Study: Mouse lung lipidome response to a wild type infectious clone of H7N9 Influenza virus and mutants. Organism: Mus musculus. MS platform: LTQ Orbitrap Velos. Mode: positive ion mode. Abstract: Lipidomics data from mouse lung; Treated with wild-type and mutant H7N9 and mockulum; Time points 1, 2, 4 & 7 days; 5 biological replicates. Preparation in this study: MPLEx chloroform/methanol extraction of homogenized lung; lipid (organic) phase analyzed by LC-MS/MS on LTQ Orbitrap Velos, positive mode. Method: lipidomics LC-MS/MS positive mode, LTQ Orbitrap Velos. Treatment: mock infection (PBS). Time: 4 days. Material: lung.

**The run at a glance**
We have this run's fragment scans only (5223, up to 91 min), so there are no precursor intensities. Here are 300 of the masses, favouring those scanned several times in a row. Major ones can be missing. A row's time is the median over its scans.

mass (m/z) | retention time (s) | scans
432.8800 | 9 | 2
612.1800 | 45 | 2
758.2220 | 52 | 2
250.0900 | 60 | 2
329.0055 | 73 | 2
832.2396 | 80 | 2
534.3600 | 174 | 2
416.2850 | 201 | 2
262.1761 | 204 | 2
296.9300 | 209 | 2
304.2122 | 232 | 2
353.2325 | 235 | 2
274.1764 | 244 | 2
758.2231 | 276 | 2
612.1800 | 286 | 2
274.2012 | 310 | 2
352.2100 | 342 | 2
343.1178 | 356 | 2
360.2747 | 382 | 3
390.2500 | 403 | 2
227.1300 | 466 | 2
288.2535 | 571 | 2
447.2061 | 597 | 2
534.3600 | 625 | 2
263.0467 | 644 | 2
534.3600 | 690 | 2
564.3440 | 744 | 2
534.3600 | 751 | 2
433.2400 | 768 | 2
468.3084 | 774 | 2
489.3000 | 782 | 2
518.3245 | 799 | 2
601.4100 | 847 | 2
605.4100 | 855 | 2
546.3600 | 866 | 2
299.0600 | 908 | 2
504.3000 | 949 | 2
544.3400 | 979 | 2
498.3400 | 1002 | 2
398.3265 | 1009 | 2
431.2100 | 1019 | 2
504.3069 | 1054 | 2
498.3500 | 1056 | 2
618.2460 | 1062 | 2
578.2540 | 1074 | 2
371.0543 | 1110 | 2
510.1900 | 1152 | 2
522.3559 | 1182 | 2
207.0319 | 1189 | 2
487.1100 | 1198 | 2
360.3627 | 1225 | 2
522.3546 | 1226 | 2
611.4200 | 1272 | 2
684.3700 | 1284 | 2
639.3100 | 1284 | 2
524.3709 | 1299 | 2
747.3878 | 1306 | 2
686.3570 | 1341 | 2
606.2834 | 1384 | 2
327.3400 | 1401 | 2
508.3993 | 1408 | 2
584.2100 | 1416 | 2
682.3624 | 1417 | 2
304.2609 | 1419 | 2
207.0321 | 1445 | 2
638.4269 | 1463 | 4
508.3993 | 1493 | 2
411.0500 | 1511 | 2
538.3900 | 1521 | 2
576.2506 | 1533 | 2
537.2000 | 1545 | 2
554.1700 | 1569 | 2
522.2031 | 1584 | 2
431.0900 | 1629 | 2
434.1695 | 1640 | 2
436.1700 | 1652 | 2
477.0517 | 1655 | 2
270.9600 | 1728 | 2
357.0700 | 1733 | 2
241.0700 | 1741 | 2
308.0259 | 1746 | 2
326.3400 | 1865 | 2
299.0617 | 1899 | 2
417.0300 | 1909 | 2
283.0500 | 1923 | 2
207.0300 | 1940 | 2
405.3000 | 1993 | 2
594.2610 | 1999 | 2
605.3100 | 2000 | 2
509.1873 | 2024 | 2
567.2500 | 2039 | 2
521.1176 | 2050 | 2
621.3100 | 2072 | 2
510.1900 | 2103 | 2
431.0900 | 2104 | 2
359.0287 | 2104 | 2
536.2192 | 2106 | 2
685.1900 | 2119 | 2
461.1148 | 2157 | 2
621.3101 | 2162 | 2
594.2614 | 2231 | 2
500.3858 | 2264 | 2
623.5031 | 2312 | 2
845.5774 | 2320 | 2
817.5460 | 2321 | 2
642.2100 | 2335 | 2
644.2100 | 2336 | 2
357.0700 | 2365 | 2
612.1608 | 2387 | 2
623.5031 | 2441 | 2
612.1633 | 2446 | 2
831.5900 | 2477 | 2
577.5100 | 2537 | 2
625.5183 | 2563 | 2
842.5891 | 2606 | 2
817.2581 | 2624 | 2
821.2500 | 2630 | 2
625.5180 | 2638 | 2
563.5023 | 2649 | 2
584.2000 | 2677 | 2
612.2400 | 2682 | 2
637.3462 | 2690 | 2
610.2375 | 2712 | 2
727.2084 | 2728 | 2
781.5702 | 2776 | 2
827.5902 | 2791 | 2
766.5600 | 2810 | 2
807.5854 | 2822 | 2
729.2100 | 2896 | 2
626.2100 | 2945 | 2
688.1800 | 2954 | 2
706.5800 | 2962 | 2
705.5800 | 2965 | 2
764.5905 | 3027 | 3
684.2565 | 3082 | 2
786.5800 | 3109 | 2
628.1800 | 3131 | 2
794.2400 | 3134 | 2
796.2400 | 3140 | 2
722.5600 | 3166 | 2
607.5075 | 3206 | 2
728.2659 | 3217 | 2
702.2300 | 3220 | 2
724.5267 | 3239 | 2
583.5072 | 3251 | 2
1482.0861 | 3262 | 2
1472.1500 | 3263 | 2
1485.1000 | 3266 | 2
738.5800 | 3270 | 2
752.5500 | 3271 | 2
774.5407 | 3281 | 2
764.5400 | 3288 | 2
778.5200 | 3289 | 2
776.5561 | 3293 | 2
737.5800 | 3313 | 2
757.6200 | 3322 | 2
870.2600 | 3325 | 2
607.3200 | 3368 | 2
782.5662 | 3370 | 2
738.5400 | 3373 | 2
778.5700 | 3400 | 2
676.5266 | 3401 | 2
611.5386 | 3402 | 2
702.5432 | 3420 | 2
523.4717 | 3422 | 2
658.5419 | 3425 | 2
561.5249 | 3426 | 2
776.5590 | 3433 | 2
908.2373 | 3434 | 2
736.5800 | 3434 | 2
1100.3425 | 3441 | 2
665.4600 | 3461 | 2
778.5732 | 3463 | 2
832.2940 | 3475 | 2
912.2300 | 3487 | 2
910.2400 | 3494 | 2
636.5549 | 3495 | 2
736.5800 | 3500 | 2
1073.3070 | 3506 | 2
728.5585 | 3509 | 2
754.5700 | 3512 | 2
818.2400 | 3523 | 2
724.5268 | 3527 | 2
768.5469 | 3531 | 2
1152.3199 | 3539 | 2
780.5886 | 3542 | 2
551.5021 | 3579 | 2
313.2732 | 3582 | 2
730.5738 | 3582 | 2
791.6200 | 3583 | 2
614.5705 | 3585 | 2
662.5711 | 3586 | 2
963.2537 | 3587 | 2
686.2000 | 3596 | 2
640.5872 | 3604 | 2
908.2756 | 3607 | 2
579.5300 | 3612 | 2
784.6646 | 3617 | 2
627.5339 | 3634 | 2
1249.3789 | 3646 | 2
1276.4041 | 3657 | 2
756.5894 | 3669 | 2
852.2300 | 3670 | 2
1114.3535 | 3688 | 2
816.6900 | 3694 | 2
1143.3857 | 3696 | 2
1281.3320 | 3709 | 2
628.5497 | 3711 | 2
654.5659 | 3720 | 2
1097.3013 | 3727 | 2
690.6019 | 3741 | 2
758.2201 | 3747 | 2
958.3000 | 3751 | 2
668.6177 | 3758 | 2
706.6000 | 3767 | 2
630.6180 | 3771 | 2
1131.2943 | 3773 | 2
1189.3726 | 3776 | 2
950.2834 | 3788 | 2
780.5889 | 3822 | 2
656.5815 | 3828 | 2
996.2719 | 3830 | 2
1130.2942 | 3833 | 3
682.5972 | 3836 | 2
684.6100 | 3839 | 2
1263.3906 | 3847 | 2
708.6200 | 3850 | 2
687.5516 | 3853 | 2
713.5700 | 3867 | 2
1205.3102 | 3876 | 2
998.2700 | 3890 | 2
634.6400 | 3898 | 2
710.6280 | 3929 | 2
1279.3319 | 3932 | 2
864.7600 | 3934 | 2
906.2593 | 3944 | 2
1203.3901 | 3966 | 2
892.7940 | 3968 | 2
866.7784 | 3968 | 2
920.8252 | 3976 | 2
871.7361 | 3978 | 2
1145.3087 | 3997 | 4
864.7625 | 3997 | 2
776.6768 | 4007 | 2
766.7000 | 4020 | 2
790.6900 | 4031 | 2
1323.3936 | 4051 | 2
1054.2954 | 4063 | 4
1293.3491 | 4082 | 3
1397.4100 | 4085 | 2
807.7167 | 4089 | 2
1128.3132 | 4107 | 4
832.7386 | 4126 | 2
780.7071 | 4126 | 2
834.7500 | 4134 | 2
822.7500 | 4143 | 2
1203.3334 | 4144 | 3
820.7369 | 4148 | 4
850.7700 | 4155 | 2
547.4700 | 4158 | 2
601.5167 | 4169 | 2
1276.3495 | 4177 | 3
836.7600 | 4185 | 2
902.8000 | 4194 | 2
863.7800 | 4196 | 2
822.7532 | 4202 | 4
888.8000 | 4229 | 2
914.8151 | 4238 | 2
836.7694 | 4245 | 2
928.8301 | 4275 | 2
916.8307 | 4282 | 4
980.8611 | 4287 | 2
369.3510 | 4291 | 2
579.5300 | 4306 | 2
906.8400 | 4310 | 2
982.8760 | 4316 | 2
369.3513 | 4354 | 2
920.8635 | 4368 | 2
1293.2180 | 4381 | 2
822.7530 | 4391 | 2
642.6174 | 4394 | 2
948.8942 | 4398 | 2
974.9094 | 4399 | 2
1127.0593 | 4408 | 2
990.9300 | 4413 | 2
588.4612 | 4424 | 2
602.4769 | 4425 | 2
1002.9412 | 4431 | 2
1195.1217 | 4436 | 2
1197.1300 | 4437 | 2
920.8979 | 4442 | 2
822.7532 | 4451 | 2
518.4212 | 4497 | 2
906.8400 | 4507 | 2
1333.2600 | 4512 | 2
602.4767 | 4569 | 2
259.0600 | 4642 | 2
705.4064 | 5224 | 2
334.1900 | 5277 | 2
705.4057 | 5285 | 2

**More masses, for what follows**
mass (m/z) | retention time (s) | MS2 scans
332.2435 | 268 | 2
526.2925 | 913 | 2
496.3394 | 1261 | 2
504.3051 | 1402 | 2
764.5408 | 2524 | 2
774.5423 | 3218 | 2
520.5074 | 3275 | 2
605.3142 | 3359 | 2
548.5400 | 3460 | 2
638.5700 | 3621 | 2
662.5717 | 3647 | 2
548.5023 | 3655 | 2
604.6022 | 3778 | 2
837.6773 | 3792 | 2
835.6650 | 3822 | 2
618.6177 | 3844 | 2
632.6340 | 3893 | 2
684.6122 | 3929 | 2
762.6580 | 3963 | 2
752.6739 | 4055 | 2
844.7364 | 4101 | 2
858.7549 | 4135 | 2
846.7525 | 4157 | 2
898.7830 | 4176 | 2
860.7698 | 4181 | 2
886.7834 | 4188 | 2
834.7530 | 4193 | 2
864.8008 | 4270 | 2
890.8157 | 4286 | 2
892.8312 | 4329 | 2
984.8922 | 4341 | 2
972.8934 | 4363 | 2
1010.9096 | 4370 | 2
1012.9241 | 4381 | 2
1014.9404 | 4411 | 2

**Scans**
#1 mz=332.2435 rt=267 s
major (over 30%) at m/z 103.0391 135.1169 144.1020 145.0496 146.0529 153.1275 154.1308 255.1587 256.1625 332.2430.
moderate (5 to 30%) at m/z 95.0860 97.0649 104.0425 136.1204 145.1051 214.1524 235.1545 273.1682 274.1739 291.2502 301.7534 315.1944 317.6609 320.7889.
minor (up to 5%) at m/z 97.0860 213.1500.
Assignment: Tentatively the lipid CAR 10:0;O (C17H33NO5, [M+H]+).
Assigned peaks: 332.2430 = precursor; 255.1587 = C14H23O4+; 235.1545 = C11H23O5+; 153.1275 = C10H17O+; 145.0496 = C6H9O4+; 144.1020 = C7H14NO2+; 135.1169 = C10H15+; 103.0391 = C4H7O3+; 97.0649 = C6H9O+; 95.0860 = C7H11+

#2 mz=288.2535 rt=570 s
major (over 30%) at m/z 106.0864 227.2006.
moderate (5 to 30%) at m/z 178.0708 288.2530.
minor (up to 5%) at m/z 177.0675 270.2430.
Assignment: Likely Lauryl diethanolamide, CCCCCCCCCCCC(=O)N(CCO)CCO or a close isomer (C16H33NO3, [M+H]+). Class: Fatty Acyls.
Assigned peaks: 288.2530 = precursor; 227.2006 = C14H27O2+; 106.0864 = C4H12NO2+
Chance of each structure for C16H33NO3 [M+H]+: Lauryl diethanolamide, CCCCCCCCCCCC(=O)N(CCO)CCO: 43%; none of these: 57%

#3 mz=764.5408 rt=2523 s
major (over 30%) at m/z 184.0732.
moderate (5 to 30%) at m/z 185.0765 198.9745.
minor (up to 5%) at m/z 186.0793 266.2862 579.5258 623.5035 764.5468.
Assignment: Likely the lipid PS 34:0 (C40H78NO10P, [M+H]+).
Assigned peaks: 764.5468 = precursor; 623.5035 = C34H72O7P+; 184.0732 = C5H15NO4P+

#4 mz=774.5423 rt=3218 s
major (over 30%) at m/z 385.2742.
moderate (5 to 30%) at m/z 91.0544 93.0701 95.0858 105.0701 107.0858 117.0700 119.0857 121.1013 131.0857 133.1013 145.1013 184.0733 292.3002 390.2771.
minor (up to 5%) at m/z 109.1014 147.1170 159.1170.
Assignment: PE O-40:8, C45H76NO7P, [M+H]+ (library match). Compound class: ether phosphatidylethanolamine.
Assigned peaks: 390.2771 = C20H41NO4P+; 385.2742 = C25H37O3+; 292.3002 = C20H38N+; 184.0733 = C5H15NO4P+; 159.1170 = C12H15+; 147.1170 = C11H15+; 145.1013 = C11H13+; 133.1013 = C10H13+; 131.0857 = C10H11+; 121.1013 = C9H13+; 119.0857 = C9H11+; 117.0700 = C9H9+; 109.1014 = C8H13+; 107.0858 = C8H11+; 105.0701 = C8H9+; 95.0858 = C7H11+; 93.0701 = C7H9+; 91.0544 = C7H7+

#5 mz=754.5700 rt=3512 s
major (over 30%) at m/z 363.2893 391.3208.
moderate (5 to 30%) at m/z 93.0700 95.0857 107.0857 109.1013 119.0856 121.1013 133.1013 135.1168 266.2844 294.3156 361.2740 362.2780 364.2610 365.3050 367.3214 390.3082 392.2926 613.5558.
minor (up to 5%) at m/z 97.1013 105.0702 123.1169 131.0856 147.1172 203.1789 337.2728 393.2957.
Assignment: [M+H]+ of PE O-38:4, C43H80NO7P.
Assigned peaks: 613.5558 = C41H73O3+; 392.2926 = C20H43NO4P+; 391.3208 = C25H43O3+; 367.3214 = C23H43O3+; 365.3050 = C23H41O3+; 364.2610 = C18H39NO4P+; 363.2893 = C23H39O3+; 361.2740 = C23H37O3+; 294.3156 = C20H40N+; 266.2844 = C18H36N+; 203.1789 = C15H23+; 135.1168 = C10H15+; 133.1013 = C10H13+; 123.1169 = C9H15+; 121.1013 = C9H13+; 119.0856 = C9H11+; 109.1013 = C8H13+; 107.0857 = C8H11+; 105.0702 = C8H9+; 95.0857 = C7H11+; 93.0700 = C7H9+

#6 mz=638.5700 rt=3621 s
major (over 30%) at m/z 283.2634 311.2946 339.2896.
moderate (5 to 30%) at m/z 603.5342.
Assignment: Lipid: DG 18:1_18:1 (C39H72O5, [M+NH4]+).
Assigned peaks: 603.5342 = C39H71O4+; 339.2896 = C21H39O3+; 311.2946 = C20H39O2+; 283.2634 = C18H35O2+

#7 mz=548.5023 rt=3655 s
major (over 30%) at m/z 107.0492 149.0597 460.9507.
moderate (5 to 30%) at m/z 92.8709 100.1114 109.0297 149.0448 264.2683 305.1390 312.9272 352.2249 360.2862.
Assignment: Likely Irganox 1076, CCCCCCCCCCCCCCCCCCOC(=O)CCc1cc(C(C)(C)C)c(O)c(C(C)(C)C)c1 or a close isomer (C35H62O3, [M+NH4]+). Class: Fatty Acyls. A better scan would help confirm this.
Assigned peaks: 264.2683 = C18H34N+; 149.0597 = C9H9O2+; 107.0492 = C7H7O+

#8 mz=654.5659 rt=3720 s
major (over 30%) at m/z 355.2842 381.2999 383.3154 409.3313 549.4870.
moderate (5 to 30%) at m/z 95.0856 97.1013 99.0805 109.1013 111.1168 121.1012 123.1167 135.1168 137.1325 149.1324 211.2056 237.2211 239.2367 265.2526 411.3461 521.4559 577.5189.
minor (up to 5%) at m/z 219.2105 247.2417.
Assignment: Lipid: TG 36:1 (C39H72O6, [M+NH4]+). Sum composition; the individual chains are not resolved.
Assigned peaks: 577.5189 = C37H69O4+; 549.4870 = C35H65O4+; 521.4559 = C33H61O4+; 411.3461 = C25H47O4+; 409.3313 = C25H45O4+; 383.3154 = C23H43O4+; 381.2999 = C23H41O4+; 355.2842 = C21H39O4+; 265.2526 = C18H33O+; 247.2417 = C18H31+; 239.2367 = C16H31O+; 237.2211 = C16H29O+; 211.2056 = C14H27O+; 149.1324 = C11H17+; 137.1325 = C10H17+; 135.1168 = C10H15+; 123.1167 = C9H15+; 121.1012 = C9H13+; 111.1168 = C8H15+; 109.1013 = C8H13+; 99.0805 = C6H11O+; 97.1013 = C7H13+; 95.0856 = C7H11+

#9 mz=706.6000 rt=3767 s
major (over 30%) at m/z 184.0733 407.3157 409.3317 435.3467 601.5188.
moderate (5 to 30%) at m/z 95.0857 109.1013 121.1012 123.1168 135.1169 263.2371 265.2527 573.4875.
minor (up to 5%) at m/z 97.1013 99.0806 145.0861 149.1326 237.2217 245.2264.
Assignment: Level 3: TG 40:3 | C43H76O6 | [M+NH4]+. Sum composition; the individual chains are not resolved.
Assigned peaks: 601.5188 = C39H69O4+; 573.4875 = C37H65O4+; 435.3467 = C27H47O4+; 409.3317 = C25H45O4+; 407.3157 = C25H43O4+; 265.2527 = C18H33O+; 263.2371 = C18H31O+; 245.2264 = C18H29+; 135.1169 = C10H15+; 123.1168 = C9H15+; 121.1012 = C9H13+; 109.1013 = C8H13+; 95.0857 = C7H11+

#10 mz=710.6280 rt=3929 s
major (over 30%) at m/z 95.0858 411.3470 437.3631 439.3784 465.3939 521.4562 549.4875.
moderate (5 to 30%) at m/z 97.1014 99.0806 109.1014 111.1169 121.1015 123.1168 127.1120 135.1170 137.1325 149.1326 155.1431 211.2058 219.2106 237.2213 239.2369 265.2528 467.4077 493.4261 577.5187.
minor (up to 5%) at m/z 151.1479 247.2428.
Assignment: Level 3: TG 40:1 | C43H80O6 | [M+NH4]+.
Assigned peaks: 577.5187 = C37H69O4+; 549.4875 = C35H65O4+; 521.4562 = C33H61O4+; 493.4261 = C31H57O4+; 467.4077 = C29H55O4+; 465.3939 = C29H53O4+; 439.3784 = C27H51O4+; 437.3631 = C27H49O4+; 411.3470 = C25H47O4+; 265.2528 = C18H33O+; 239.2369 = C16H31O+; 237.2213 = C16H29O+; 219.2106 = C16H27+; 211.2058 = C14H27O+; 155.1431 = C10H19O+; 149.1326 = C11H17+; 137.1325 = C10H17+; 135.1170 = C10H15+; 127.1120 = C8H15O+; 123.1168 = C9H15+; 121.1015 = C9H13+; 111.1169 = C8H15+; 109.1014 = C8H13+; 99.0806 = C6H11O+; 97.1014 = C7H13+; 95.0858 = C7H11+

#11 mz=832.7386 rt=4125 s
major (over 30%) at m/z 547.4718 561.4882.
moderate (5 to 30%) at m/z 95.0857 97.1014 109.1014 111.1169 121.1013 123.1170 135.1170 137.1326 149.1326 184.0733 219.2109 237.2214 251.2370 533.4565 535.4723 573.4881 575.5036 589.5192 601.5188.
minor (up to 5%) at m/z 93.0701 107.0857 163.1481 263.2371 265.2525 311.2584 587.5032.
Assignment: [M+NH4]+ of TG 49:3, C52H94O6 (rule-based lipid annotation).
Assigned peaks: 601.5188 = C39H69O4+; 589.5192 = C38H69O4+; 587.5032 = C38H67O4+; 575.5036 = C37H67O4+; 573.4881 = C37H65O4+; 561.4882 = C36H65O4+; 547.4718 = C35H63O4+; 535.4723 = C34H63O4+; 533.4565 = C34H61O4+; 311.2584 = C19H35O3+; 251.2370 = C17H31O+; 237.2214 = C16H29O+; 219.2109 = C16H27+; 149.1326 = C11H17+; 137.1326 = C10H17+; 135.1170 = C10H15+; 123.1170 = C9H15+; 121.1013 = C9H13+; 111.1169 = C8H15+; 109.1014 = C8H13+; 107.0857 = C8H11+; 97.1014 = C7H13+; 95.0857 = C7H11+

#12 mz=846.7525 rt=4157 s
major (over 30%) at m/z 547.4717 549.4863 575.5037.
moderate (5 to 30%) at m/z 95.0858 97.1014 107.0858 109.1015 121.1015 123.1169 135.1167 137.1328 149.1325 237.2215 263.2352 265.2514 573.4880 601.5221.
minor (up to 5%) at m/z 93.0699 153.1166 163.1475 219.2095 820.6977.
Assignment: Lipid: TG 50:3 (C53H96O6, [M+NH4]+). Only the total of carbons and double bonds is known.
Assigned peaks: 601.5221 = C39H69O4+; 575.5037 = C37H67O4+; 573.4880 = C37H65O4+; 549.4863 = C35H65O4+; 547.4717 = C35H63O4+; 265.2514 = C18H33O+; 237.2215 = C16H29O+; 149.1325 = C11H17+; 137.1328 = C10H17+; 135.1167 = C10H15+; 123.1169 = C9H15+; 121.1015 = C9H13+; 109.1015 = C8H13+; 107.0858 = C8H11+; 97.1014 = C7H13+; 95.0858 = C7H11+; 93.0699 = C7H9+

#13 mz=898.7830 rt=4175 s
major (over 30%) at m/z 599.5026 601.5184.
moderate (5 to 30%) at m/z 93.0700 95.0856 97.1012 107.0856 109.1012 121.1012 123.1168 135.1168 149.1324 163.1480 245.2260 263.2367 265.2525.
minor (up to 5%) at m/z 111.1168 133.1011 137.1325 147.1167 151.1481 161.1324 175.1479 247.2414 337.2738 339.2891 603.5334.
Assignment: Lipid: TG 54:5 (C57H100O6, [M+NH4]+). Only the total of carbons and double bonds is known.
Assigned peaks: 601.5184 = C39H69O4+; 599.5026 = C39H67O4+; 339.2891 = C21H39O3+; 337.2738 = C21H37O3+; 265.2525 = C18H33O+; 263.2367 = C18H31O+; 245.2260 = C18H29+; 175.1479 = C13H19+; 163.1480 = C12H19+; 161.1324 = C12H17+; 149.1324 = C11H17+; 137.1325 = C10H17+; 135.1168 = C10H15+; 133.1011 = C10H13+; 123.1168 = C9H15+; 121.1012 = C9H13+; 109.1012 = C8H13+; 107.0856 = C8H11+; 97.1012 = C7H13+; 95.0856 = C7H11+; 93.0700 = C7H9+

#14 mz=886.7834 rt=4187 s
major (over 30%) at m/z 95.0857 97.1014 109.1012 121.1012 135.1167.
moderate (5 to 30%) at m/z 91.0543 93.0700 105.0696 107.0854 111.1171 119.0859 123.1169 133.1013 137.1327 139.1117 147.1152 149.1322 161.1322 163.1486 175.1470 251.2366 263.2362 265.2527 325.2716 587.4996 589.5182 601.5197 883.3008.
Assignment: Lipid: TG 53:4 (C56H100O6, [M+NH4]+).
Assigned peaks: 601.5197 = C39H69O4+; 589.5182 = C38H69O4+; 265.2527 = C18H33O+; 263.2362 = C18H31O+; 251.2366 = C17H31O+; 163.1486 = C12H19+; 161.1322 = C12H17+; 149.1322 = C11H17+; 139.1117 = C9H15O+; 137.1327 = C10H17+; 135.1167 = C10H15+; 133.1013 = C10H13+; 123.1169 = C9H15+; 121.1012 = C9H13+; 119.0859 = C9H11+; 111.1171 = C8H15+; 109.1012 = C8H13+; 107.0854 = C8H11+; 105.0696 = C8H9+; 97.1014 = C7H13+; 95.0857 = C7H11+; 93.0700 = C7H9+; 91.0543 = C7H7+

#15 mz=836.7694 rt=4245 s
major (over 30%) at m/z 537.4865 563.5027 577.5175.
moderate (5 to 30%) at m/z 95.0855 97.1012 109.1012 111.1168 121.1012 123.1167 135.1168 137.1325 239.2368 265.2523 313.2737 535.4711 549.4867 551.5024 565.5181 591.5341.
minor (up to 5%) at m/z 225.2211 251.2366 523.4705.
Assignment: triacylglycerol; TG 49:1; C52H98O6; [M+NH4]+.
Assigned peaks: 591.5341 = C38H71O4+; 577.5175 = C37H69O4+; 565.5181 = C36H69O4+; 563.5027 = C36H67O4+; 551.5024 = C35H67O4+; 549.4867 = C35H65O4+; 537.4865 = C34H65O4+; 535.4711 = C34H63O4+; 313.2737 = C19H37O3+; 265.2523 = C18H33O+; 251.2366 = C17H31O+; 239.2368 = C16H31O+; 137.1325 = C10H17+; 135.1168 = C10H15+; 123.1167 = C9H15+; 121.1012 = C9H13+; 111.1168 = C8H15+; 109.1012 = C8H13+; 97.1012 = C7H13+; 95.0855 = C7H11+

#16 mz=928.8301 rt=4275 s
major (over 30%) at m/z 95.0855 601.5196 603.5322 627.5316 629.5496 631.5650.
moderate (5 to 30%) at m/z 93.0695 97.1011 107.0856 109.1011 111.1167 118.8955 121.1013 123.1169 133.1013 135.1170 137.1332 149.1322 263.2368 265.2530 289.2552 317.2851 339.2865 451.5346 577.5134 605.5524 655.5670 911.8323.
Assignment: Lipid: TG 56:4 (C59H106O6, [M+NH4]+).
Assigned peaks: 655.5670 = C43H75O4+; 631.5650 = C41H75O4+; 629.5496 = C41H73O4+; 605.5524 = C39H73O4+; 603.5322 = C39H71O4+; 601.5196 = C39H69O4+; 317.2851 = C22H37O+; 265.2530 = C18H33O+; 263.2368 = C18H31O+; 149.1322 = C11H17+; 137.1332 = C10H17+; 135.1170 = C10H15+; 133.1013 = C10H13+; 123.1169 = C9H15+; 121.1013 = C9H13+; 111.1167 = C8H15+; 109.1011 = C8H13+; 107.0856 = C8H11+; 97.1011 = C7H13+; 95.0855 = C7H11+; 93.0695 = C7H9+

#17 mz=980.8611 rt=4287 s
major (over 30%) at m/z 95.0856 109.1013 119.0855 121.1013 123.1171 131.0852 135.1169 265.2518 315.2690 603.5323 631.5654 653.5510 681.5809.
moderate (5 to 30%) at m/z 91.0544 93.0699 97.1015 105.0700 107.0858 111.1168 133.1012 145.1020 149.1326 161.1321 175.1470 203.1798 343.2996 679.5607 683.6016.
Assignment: Lipid: TG 60:6 (C63H110O6, [M+NH4]+).
Assigned peaks: 681.5809 = C45H77O4+; 653.5510 = C43H73O4+; 631.5654 = C41H75O4+; 603.5323 = C39H71O4+; 343.2996 = C24H39O+; 315.2690 = C22H35O+; 265.2518 = C18H33O+; 203.1798 = C15H23+; 161.1321 = C12H17+; 149.1326 = C11H17+; 145.1020 = C11H13+; 135.1169 = C10H15+; 133.1012 = C10H13+; 131.0852 = C10H11+; 123.1171 = C9H15+; 121.1013 = C9H13+; 119.0855 = C9H11+; 111.1168 = C8H15+; 109.1013 = C8H13+; 107.0858 = C8H11+; 105.0700 = C8H9+; 97.1015 = C7H13+; 95.0856 = C7H11+; 93.0699 = C7H9+; 91.0544 = C7H7+

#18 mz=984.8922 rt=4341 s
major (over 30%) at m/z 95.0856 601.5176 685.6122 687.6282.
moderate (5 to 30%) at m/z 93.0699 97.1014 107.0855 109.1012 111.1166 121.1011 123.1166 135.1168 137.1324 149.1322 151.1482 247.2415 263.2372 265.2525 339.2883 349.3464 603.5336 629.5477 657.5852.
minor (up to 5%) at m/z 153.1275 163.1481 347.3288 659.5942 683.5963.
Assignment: Level 3: TG 60:4 | C63H114O6 | [M+NH4]+.
Assigned peaks: 687.6282 = C45H83O4+; 685.6122 = C45H81O4+; 683.5963 = C45H79O4+; 657.5852 = C43H77O4+; 629.5477 = C41H73O4+; 603.5336 = C39H71O4+; 601.5176 = C39H69O4+; 349.3464 = C24H45O+; 339.2883 = C21H39O3+; 265.2525 = C18H33O+; 263.2372 = C18H31O+; 247.2415 = C18H31+; 151.1482 = C11H19+; 149.1322 = C11H17+; 137.1324 = C10H17+; 135.1168 = C10H15+; 123.1166 = C9H15+; 121.1011 = C9H13+; 111.1166 = C8H15+; 109.1012 = C8H13+; 107.0855 = C8H11+; 97.1014 = C7H13+; 95.0856 = C7H11+; 93.0699 = C7H9+

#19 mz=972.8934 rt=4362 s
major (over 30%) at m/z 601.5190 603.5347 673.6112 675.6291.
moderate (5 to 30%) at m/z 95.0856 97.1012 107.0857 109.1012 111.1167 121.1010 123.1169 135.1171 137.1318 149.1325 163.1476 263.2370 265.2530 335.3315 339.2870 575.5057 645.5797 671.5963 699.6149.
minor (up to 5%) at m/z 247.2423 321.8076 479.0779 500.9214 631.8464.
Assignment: Lipid: TG 59:3 (C62H114O6, [M+NH4]+).
Assigned peaks: 675.6291 = C44H83O4+; 673.6112 = C44H81O4+; 671.5963 = C44H79O4+; 645.5797 = C42H77O4+; 603.5347 = C39H71O4+; 601.5190 = C39H69O4+; 575.5057 = C37H67O4+; 335.3315 = C23H43O+; 265.2530 = C18H33O+; 263.2370 = C18H31O+; 247.2423 = C18H31+; 163.1476 = C12H19+; 149.1325 = C11H17+; 137.1318 = C10H17+; 135.1171 = C10H15+; 123.1169 = C9H15+; 121.1010 = C9H13+; 111.1167 = C8H15+; 109.1012 = C8H13+; 107.0857 = C8H11+; 97.1012 = C7H13+; 95.0856 = C7H11+

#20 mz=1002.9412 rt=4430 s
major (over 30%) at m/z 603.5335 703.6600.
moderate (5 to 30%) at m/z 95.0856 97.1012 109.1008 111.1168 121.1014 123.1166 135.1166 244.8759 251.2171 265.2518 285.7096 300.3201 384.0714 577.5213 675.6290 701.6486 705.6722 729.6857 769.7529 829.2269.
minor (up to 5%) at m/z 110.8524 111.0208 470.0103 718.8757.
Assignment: [M+NH4]+ of TG 61:2, C64H120O6 (rule-based lipid annotation).
Assigned peaks: 703.6600 = C46H87O4+; 675.6290 = C44H83O4+; 603.5335 = C39H71O4+; 577.5213 = C37H69O4+; 265.2518 = C18H33O+; 135.1166 = C10H15+; 123.1166 = C9H15+; 121.1014 = C9H13+; 111.1168 = C8H15+; 109.1008 = C8H13+; 97.1012 = C7H13+; 95.0856 = C7H11+

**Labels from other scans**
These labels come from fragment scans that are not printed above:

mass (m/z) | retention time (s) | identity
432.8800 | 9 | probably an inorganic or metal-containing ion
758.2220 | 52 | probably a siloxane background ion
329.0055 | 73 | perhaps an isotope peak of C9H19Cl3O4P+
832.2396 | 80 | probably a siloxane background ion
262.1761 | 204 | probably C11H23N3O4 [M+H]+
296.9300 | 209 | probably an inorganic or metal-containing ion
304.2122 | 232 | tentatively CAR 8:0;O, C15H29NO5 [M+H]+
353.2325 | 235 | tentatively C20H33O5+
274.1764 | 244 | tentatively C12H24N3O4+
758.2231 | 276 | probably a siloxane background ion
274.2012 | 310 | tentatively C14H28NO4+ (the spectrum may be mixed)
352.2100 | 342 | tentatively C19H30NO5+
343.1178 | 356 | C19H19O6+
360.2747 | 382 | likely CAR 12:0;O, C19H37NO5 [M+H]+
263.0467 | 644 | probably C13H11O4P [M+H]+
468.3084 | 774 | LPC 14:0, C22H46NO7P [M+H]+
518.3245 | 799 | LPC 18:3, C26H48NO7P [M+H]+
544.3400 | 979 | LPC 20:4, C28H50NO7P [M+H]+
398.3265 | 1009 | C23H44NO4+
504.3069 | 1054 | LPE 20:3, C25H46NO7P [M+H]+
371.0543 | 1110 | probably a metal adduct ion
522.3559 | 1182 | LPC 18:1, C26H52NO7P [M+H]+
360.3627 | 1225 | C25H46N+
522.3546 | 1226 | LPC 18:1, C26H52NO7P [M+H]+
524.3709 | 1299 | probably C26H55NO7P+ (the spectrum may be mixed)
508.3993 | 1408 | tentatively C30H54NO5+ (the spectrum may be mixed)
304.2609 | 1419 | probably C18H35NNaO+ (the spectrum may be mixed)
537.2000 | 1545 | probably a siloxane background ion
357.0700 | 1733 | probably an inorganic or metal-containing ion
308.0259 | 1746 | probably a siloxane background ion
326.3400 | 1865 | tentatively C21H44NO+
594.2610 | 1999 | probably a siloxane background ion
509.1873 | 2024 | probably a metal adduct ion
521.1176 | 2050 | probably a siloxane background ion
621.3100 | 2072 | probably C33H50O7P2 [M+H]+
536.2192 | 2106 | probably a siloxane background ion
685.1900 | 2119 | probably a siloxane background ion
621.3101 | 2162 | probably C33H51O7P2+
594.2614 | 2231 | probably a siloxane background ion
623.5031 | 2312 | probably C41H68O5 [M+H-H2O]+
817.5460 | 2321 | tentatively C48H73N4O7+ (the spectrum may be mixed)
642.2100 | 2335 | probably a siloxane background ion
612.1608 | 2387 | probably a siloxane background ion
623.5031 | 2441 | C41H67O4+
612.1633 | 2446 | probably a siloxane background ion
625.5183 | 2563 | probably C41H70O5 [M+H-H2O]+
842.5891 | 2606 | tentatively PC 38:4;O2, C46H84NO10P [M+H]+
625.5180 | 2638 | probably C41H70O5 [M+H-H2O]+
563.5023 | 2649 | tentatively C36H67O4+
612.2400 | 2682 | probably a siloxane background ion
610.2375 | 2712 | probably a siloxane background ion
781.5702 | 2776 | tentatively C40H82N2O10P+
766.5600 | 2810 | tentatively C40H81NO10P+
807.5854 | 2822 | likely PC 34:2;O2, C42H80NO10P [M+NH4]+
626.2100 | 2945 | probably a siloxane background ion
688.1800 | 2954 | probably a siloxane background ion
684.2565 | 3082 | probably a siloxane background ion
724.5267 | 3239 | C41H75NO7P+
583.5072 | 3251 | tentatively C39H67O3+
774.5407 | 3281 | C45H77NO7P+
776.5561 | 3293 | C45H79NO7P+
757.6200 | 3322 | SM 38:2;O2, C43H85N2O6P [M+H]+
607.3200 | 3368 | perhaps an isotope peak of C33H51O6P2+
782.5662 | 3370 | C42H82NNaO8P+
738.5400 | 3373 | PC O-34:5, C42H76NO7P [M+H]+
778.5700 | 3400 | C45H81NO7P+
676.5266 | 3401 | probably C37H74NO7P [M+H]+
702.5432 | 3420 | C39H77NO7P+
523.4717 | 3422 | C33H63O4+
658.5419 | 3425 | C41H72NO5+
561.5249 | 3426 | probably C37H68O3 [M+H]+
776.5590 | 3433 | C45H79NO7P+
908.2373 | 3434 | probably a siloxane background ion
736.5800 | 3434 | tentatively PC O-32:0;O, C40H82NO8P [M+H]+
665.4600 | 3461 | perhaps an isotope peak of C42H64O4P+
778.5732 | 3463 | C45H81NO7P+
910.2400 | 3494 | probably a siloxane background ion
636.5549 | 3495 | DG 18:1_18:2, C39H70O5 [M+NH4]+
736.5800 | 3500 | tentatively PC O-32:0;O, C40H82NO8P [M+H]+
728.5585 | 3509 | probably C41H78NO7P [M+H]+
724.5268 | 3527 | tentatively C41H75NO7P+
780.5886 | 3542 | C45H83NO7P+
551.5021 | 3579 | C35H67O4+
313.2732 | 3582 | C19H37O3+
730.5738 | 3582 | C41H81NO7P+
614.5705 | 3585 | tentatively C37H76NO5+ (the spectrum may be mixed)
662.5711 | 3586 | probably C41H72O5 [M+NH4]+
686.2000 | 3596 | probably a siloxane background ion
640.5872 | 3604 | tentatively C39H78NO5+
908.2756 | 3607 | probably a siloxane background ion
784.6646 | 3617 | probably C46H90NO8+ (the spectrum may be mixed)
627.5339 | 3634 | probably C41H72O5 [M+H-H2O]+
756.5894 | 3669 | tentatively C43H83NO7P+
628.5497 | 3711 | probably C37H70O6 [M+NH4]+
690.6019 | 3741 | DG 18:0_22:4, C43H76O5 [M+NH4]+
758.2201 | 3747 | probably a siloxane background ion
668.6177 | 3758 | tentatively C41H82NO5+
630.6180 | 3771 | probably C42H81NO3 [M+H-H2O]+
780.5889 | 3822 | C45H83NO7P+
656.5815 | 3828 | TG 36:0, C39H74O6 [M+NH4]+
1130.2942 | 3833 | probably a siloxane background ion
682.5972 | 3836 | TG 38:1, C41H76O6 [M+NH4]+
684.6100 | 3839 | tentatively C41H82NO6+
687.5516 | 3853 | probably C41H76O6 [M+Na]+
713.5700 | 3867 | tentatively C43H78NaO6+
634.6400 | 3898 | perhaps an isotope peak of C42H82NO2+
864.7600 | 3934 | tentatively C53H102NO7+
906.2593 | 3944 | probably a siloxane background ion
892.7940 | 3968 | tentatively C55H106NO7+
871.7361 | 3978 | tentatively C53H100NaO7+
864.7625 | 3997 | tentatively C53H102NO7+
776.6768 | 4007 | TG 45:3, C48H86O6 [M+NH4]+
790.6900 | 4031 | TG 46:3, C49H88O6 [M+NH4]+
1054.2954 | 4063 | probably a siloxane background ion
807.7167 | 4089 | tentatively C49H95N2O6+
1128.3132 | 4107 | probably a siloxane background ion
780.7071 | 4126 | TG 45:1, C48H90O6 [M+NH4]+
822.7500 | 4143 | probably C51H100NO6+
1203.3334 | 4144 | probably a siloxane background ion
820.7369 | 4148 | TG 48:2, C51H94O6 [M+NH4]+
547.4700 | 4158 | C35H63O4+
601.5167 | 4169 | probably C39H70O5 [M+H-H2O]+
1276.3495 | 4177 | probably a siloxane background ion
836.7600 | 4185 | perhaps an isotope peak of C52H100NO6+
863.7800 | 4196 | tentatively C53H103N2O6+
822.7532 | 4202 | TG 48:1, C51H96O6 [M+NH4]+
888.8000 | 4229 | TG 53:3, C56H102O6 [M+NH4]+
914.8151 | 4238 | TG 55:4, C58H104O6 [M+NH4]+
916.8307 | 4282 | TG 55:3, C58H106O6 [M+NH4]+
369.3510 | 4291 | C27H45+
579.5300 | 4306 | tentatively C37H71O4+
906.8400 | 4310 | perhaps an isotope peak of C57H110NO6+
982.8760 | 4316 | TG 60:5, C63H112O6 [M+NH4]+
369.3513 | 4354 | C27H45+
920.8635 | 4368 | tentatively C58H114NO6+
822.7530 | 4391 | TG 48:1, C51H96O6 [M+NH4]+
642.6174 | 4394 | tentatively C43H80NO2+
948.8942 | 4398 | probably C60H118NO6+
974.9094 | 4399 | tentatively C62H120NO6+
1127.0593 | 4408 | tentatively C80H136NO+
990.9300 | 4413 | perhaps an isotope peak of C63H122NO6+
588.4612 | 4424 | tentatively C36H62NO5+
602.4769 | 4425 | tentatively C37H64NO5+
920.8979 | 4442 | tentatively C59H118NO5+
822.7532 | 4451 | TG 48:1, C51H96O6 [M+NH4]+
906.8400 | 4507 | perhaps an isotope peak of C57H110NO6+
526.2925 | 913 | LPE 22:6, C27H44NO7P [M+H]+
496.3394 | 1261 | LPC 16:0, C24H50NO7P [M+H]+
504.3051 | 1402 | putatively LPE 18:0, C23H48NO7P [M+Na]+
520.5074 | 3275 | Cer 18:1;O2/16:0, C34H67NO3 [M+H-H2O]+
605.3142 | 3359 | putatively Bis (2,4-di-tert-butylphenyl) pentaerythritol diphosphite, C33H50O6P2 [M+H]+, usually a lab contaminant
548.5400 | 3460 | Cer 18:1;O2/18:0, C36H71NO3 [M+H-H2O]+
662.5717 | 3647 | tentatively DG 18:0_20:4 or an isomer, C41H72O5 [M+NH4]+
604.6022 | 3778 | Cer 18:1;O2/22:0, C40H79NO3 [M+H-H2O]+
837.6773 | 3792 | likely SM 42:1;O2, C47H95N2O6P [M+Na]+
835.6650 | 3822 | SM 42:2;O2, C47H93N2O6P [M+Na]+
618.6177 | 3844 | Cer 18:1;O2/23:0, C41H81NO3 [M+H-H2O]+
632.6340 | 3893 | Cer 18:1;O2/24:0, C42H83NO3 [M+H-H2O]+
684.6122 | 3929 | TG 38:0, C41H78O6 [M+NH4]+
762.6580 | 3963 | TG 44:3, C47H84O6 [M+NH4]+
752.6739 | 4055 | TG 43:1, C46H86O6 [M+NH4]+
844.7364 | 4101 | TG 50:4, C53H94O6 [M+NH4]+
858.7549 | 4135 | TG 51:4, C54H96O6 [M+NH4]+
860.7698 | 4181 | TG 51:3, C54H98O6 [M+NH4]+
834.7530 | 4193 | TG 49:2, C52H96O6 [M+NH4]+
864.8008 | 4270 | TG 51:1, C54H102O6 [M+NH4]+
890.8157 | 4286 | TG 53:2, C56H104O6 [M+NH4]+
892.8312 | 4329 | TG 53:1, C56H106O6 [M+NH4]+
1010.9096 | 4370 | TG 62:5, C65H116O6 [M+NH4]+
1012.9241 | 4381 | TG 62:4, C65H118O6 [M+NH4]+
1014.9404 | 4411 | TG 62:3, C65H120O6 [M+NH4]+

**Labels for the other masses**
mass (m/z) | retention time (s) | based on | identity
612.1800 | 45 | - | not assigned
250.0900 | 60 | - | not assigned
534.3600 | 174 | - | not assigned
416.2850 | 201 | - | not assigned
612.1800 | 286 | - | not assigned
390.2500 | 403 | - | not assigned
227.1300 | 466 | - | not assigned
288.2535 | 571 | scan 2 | likely Lauryl diethanolamide or an isomer, C16H33NO3 [M+H]+, usually a lab contaminant
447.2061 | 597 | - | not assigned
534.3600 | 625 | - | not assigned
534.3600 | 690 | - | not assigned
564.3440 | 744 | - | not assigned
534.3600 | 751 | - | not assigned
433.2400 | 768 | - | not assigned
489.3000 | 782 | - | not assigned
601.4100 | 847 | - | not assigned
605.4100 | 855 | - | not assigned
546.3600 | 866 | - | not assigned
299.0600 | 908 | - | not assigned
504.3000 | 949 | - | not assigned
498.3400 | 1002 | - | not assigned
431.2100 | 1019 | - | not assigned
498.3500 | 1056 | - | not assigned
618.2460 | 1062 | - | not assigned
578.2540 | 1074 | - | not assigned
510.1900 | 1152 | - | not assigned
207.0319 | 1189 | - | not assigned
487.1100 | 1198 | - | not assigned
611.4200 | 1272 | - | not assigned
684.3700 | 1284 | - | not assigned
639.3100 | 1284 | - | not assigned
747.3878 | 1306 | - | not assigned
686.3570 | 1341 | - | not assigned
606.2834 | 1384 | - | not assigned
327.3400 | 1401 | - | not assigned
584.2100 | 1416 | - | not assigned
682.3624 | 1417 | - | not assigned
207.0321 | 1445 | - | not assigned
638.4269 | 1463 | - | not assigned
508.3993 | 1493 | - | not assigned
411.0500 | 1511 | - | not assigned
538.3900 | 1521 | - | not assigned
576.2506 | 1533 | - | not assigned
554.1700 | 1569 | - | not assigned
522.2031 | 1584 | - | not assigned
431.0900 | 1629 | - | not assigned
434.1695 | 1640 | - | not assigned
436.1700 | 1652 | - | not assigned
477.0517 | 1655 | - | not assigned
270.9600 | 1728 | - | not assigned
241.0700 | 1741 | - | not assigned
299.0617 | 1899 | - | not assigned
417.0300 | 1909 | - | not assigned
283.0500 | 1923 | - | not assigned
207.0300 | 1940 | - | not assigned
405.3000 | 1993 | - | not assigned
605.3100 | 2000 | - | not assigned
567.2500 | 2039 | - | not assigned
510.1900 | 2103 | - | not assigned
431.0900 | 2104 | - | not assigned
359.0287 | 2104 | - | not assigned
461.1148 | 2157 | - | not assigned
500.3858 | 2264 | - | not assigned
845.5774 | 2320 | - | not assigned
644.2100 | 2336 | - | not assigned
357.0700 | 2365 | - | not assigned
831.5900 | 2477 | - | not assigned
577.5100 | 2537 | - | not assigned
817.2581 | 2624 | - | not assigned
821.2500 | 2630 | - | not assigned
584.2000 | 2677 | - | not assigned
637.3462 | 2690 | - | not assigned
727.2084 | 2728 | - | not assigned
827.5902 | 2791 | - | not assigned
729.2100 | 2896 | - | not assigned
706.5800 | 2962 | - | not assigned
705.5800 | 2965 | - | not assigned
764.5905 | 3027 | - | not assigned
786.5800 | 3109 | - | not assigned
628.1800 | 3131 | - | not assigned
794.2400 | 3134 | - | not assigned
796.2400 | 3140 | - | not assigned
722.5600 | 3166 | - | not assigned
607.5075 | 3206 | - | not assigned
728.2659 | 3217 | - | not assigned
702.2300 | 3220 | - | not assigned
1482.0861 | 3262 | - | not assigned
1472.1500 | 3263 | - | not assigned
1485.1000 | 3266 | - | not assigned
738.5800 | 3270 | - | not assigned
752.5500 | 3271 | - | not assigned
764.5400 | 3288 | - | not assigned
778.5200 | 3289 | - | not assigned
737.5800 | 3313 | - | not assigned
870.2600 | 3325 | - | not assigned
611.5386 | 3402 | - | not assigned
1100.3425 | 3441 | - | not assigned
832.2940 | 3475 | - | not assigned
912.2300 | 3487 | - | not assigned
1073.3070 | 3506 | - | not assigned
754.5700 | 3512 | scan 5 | PE O-38:4, C43H80NO7P [M+H]+
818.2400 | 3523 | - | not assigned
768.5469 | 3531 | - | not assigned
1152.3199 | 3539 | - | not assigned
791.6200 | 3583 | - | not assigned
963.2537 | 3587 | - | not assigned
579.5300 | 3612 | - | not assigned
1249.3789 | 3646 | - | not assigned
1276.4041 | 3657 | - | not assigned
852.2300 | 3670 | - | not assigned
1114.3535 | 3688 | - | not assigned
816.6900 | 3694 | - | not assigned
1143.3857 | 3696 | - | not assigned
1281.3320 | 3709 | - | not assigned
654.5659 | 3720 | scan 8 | TG 36:1, C39H72O6 [M+NH4]+
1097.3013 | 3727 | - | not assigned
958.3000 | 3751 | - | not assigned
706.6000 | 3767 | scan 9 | TG 40:3, C43H76O6 [M+NH4]+
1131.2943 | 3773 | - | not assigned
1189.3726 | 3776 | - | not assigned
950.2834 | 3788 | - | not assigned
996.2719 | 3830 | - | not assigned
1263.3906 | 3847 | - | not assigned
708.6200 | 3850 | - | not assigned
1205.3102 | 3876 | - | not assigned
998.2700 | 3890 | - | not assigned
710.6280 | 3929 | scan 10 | TG 40:1, C43H80O6 [M+NH4]+
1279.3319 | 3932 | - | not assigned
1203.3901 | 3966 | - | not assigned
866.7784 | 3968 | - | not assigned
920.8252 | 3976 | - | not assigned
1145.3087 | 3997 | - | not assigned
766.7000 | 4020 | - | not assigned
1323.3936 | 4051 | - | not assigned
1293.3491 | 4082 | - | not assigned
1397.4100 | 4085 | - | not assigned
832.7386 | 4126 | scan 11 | TG 49:3, C52H94O6 [M+NH4]+
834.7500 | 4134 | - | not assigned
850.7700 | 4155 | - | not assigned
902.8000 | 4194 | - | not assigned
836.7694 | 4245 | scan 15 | TG 49:1, C52H98O6 [M+NH4]+
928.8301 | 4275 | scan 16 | TG 56:4, C59H106O6 [M+NH4]+
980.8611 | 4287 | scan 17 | TG 60:6, C63H110O6 [M+NH4]+
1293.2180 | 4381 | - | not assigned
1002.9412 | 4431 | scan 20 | TG 61:2, C64H120O6 [M+NH4]+
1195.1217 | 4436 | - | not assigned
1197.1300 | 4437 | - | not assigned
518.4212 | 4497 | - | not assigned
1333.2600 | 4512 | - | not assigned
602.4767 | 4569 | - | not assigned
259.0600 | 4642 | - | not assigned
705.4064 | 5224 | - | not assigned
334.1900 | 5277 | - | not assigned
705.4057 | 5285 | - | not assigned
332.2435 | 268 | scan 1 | tentatively CAR 10:0;O, C17H33NO5 [M+H]+
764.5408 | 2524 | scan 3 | likely PS 34:0, C40H78NO10P [M+H]+
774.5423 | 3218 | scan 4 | putatively PE O-40:8, C45H76NO7P [M+H]+
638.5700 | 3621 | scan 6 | DG 18:1_18:1, C39H72O5 [M+NH4]+
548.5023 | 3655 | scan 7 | likely Irganox 1076 or an isomer, C35H62O3 [M+NH4]+, usually a lab contaminant
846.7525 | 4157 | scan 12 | TG 50:3, C53H96O6 [M+NH4]+
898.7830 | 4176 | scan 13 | TG 54:5, C57H100O6 [M+NH4]+
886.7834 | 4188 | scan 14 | TG 53:4, C56H100O6 [M+NH4]+
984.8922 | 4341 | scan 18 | TG 60:4, C63H114O6 [M+NH4]+
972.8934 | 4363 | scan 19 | TG 59:3, C62H114O6 [M+NH4]+

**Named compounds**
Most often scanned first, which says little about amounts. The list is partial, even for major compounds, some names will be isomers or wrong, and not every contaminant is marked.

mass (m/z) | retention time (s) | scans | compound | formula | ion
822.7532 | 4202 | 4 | TG 48:1 | C51H96O6 | [M+NH4]+
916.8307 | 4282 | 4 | TG 55:3 | C58H106O6 | [M+NH4]+
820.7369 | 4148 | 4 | TG 48:2 | C51H94O6 | [M+NH4]+
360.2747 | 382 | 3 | likely CAR 12:0;O | C19H37NO5 | [M+H]+
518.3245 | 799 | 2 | LPC 18:3 | C26H48NO7P | [M+H]+
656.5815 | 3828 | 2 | TG 36:0 | C39H74O6 | [M+NH4]+
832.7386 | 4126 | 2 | TG 49:3 | C52H94O6 | [M+NH4]+
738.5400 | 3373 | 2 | PC O-34:5 | C42H76NO7P | [M+H]+
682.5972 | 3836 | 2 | TG 38:1 | C41H76O6 | [M+NH4]+
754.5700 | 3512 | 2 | PE O-38:4 | C43H80NO7P | [M+H]+
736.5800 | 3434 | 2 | tentatively PC O-32:0;O | C40H82NO8P | [M+H]+
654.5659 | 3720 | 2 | TG 36:1 | C39H72O6 | [M+NH4]+
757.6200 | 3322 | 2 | SM 38:2;O2 | C43H85N2O6P | [M+H]+
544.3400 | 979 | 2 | LPC 20:4 | C28H50NO7P | [M+H]+
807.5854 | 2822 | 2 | likely PC 34:2;O2 | C42H80NO10P | [M+NH4]+
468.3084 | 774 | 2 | LPC 14:0 | C22H46NO7P | [M+H]+
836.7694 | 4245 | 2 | TG 49:1 | C52H98O6 | [M+NH4]+
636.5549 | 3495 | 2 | DG 18:1_18:2 | C39H70O5 | [M+NH4]+
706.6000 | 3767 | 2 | TG 40:3 | C43H76O6 | [M+NH4]+
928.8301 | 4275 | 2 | TG 56:4 | C59H106O6 | [M+NH4]+
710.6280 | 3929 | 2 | TG 40:1 | C43H80O6 | [M+NH4]+
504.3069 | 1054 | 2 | LPE 20:3 | C25H46NO7P | [M+H]+
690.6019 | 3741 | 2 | DG 18:0_22:4 | C43H76O5 | [M+NH4]+
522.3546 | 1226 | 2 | LPC 18:1 | C26H52NO7P | [M+H]+
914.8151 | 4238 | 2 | TG 55:4 | C58H104O6 | [M+NH4]+
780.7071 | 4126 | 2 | TG 45:1 | C48H90O6 | [M+NH4]+
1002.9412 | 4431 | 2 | TG 61:2 | C64H120O6 | [M+NH4]+
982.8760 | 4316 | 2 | TG 60:5 | C63H112O6 | [M+NH4]+
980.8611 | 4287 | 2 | TG 60:6 | C63H110O6 | [M+NH4]+
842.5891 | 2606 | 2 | tentatively PC 38:4;O2 | C46H84NO10P | [M+H]+
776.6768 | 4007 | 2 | TG 45:3 | C48H86O6 | [M+NH4]+
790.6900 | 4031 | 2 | TG 46:3 | C49H88O6 | [M+NH4]+
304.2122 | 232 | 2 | tentatively CAR 8:0;O | C15H29NO5 | [M+H]+
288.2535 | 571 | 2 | likely Lauryl diethanolamide or an isomer, usually a lab contaminant | C16H33NO3 | [M+H]+
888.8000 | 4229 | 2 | TG 53:3 | C56H102O6 | [M+NH4]+
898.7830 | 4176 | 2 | TG 54:5 | C57H100O6 | [M+NH4]+
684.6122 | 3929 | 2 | TG 38:0 | C41H78O6 | [M+NH4]+
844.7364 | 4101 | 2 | TG 50:4 | C53H94O6 | [M+NH4]+
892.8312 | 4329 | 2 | TG 53:1 | C56H106O6 | [M+NH4]+
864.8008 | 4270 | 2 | TG 51:1 | C54H102O6 | [M+NH4]+
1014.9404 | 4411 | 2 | TG 62:3 | C65H120O6 | [M+NH4]+
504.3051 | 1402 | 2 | putatively LPE 18:0 | C23H48NO7P | [M+Na]+
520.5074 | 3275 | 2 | Cer 18:1;O2/16:0 | C34H67NO3 | [M+H-H2O]+
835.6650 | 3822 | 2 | SM 42:2;O2 | C47H93N2O6P | [M+Na]+
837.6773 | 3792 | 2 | likely SM 42:1;O2 | C47H95N2O6P | [M+Na]+
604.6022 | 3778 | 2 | Cer 18:1;O2/22:0 | C40H79NO3 | [M+H-H2O]+
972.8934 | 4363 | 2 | TG 59:3 | C62H114O6 | [M+NH4]+
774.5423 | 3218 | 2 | putatively PE O-40:8 | C45H76NO7P | [M+H]+
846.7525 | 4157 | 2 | TG 50:3 | C53H96O6 | [M+NH4]+
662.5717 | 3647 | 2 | tentatively DG 18:0_20:4 or an isomer | C41H72O5 | [M+NH4]+
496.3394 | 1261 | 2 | LPC 16:0 | C24H50NO7P | [M+H]+
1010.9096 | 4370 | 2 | TG 62:5 | C65H116O6 | [M+NH4]+
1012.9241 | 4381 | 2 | TG 62:4 | C65H118O6 | [M+NH4]+
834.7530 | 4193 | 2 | TG 49:2 | C52H96O6 | [M+NH4]+
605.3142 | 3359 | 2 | putatively Bis (2,4-di-tert-butylphenyl) pentaerythritol diphosphite, usually a lab contaminant | C33H50O6P2 | [M+H]+
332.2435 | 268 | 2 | tentatively CAR 10:0;O | C17H33NO5 | [M+H]+
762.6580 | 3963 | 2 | TG 44:3 | C47H84O6 | [M+NH4]+
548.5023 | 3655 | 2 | likely Irganox 1076 or an isomer, usually a lab contaminant | C35H62O3 | [M+NH4]+
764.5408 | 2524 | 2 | likely PS 34:0 | C40H78NO10P | [M+H]+
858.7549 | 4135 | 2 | TG 51:4 | C54H96O6 | [M+NH4]+
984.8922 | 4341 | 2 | TG 60:4 | C63H114O6 | [M+NH4]+
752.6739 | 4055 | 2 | TG 43:1 | C46H86O6 | [M+NH4]+
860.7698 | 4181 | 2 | TG 51:3 | C54H98O6 | [M+NH4]+
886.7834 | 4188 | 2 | TG 53:4 | C56H100O6 | [M+NH4]+
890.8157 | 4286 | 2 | TG 53:2 | C56H104O6 | [M+NH4]+
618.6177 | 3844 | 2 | Cer 18:1;O2/23:0 | C41H81NO3 | [M+H-H2O]+
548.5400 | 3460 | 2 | Cer 18:1;O2/18:0 | C36H71NO3 | [M+H-H2O]+
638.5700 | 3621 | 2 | DG 18:1_18:1 | C39H72O5 | [M+NH4]+
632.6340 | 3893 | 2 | Cer 18:1;O2/24:0 | C42H83NO3 | [M+H-H2O]+
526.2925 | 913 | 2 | LPE 22:6 | C27H44NO7P | [M+H]+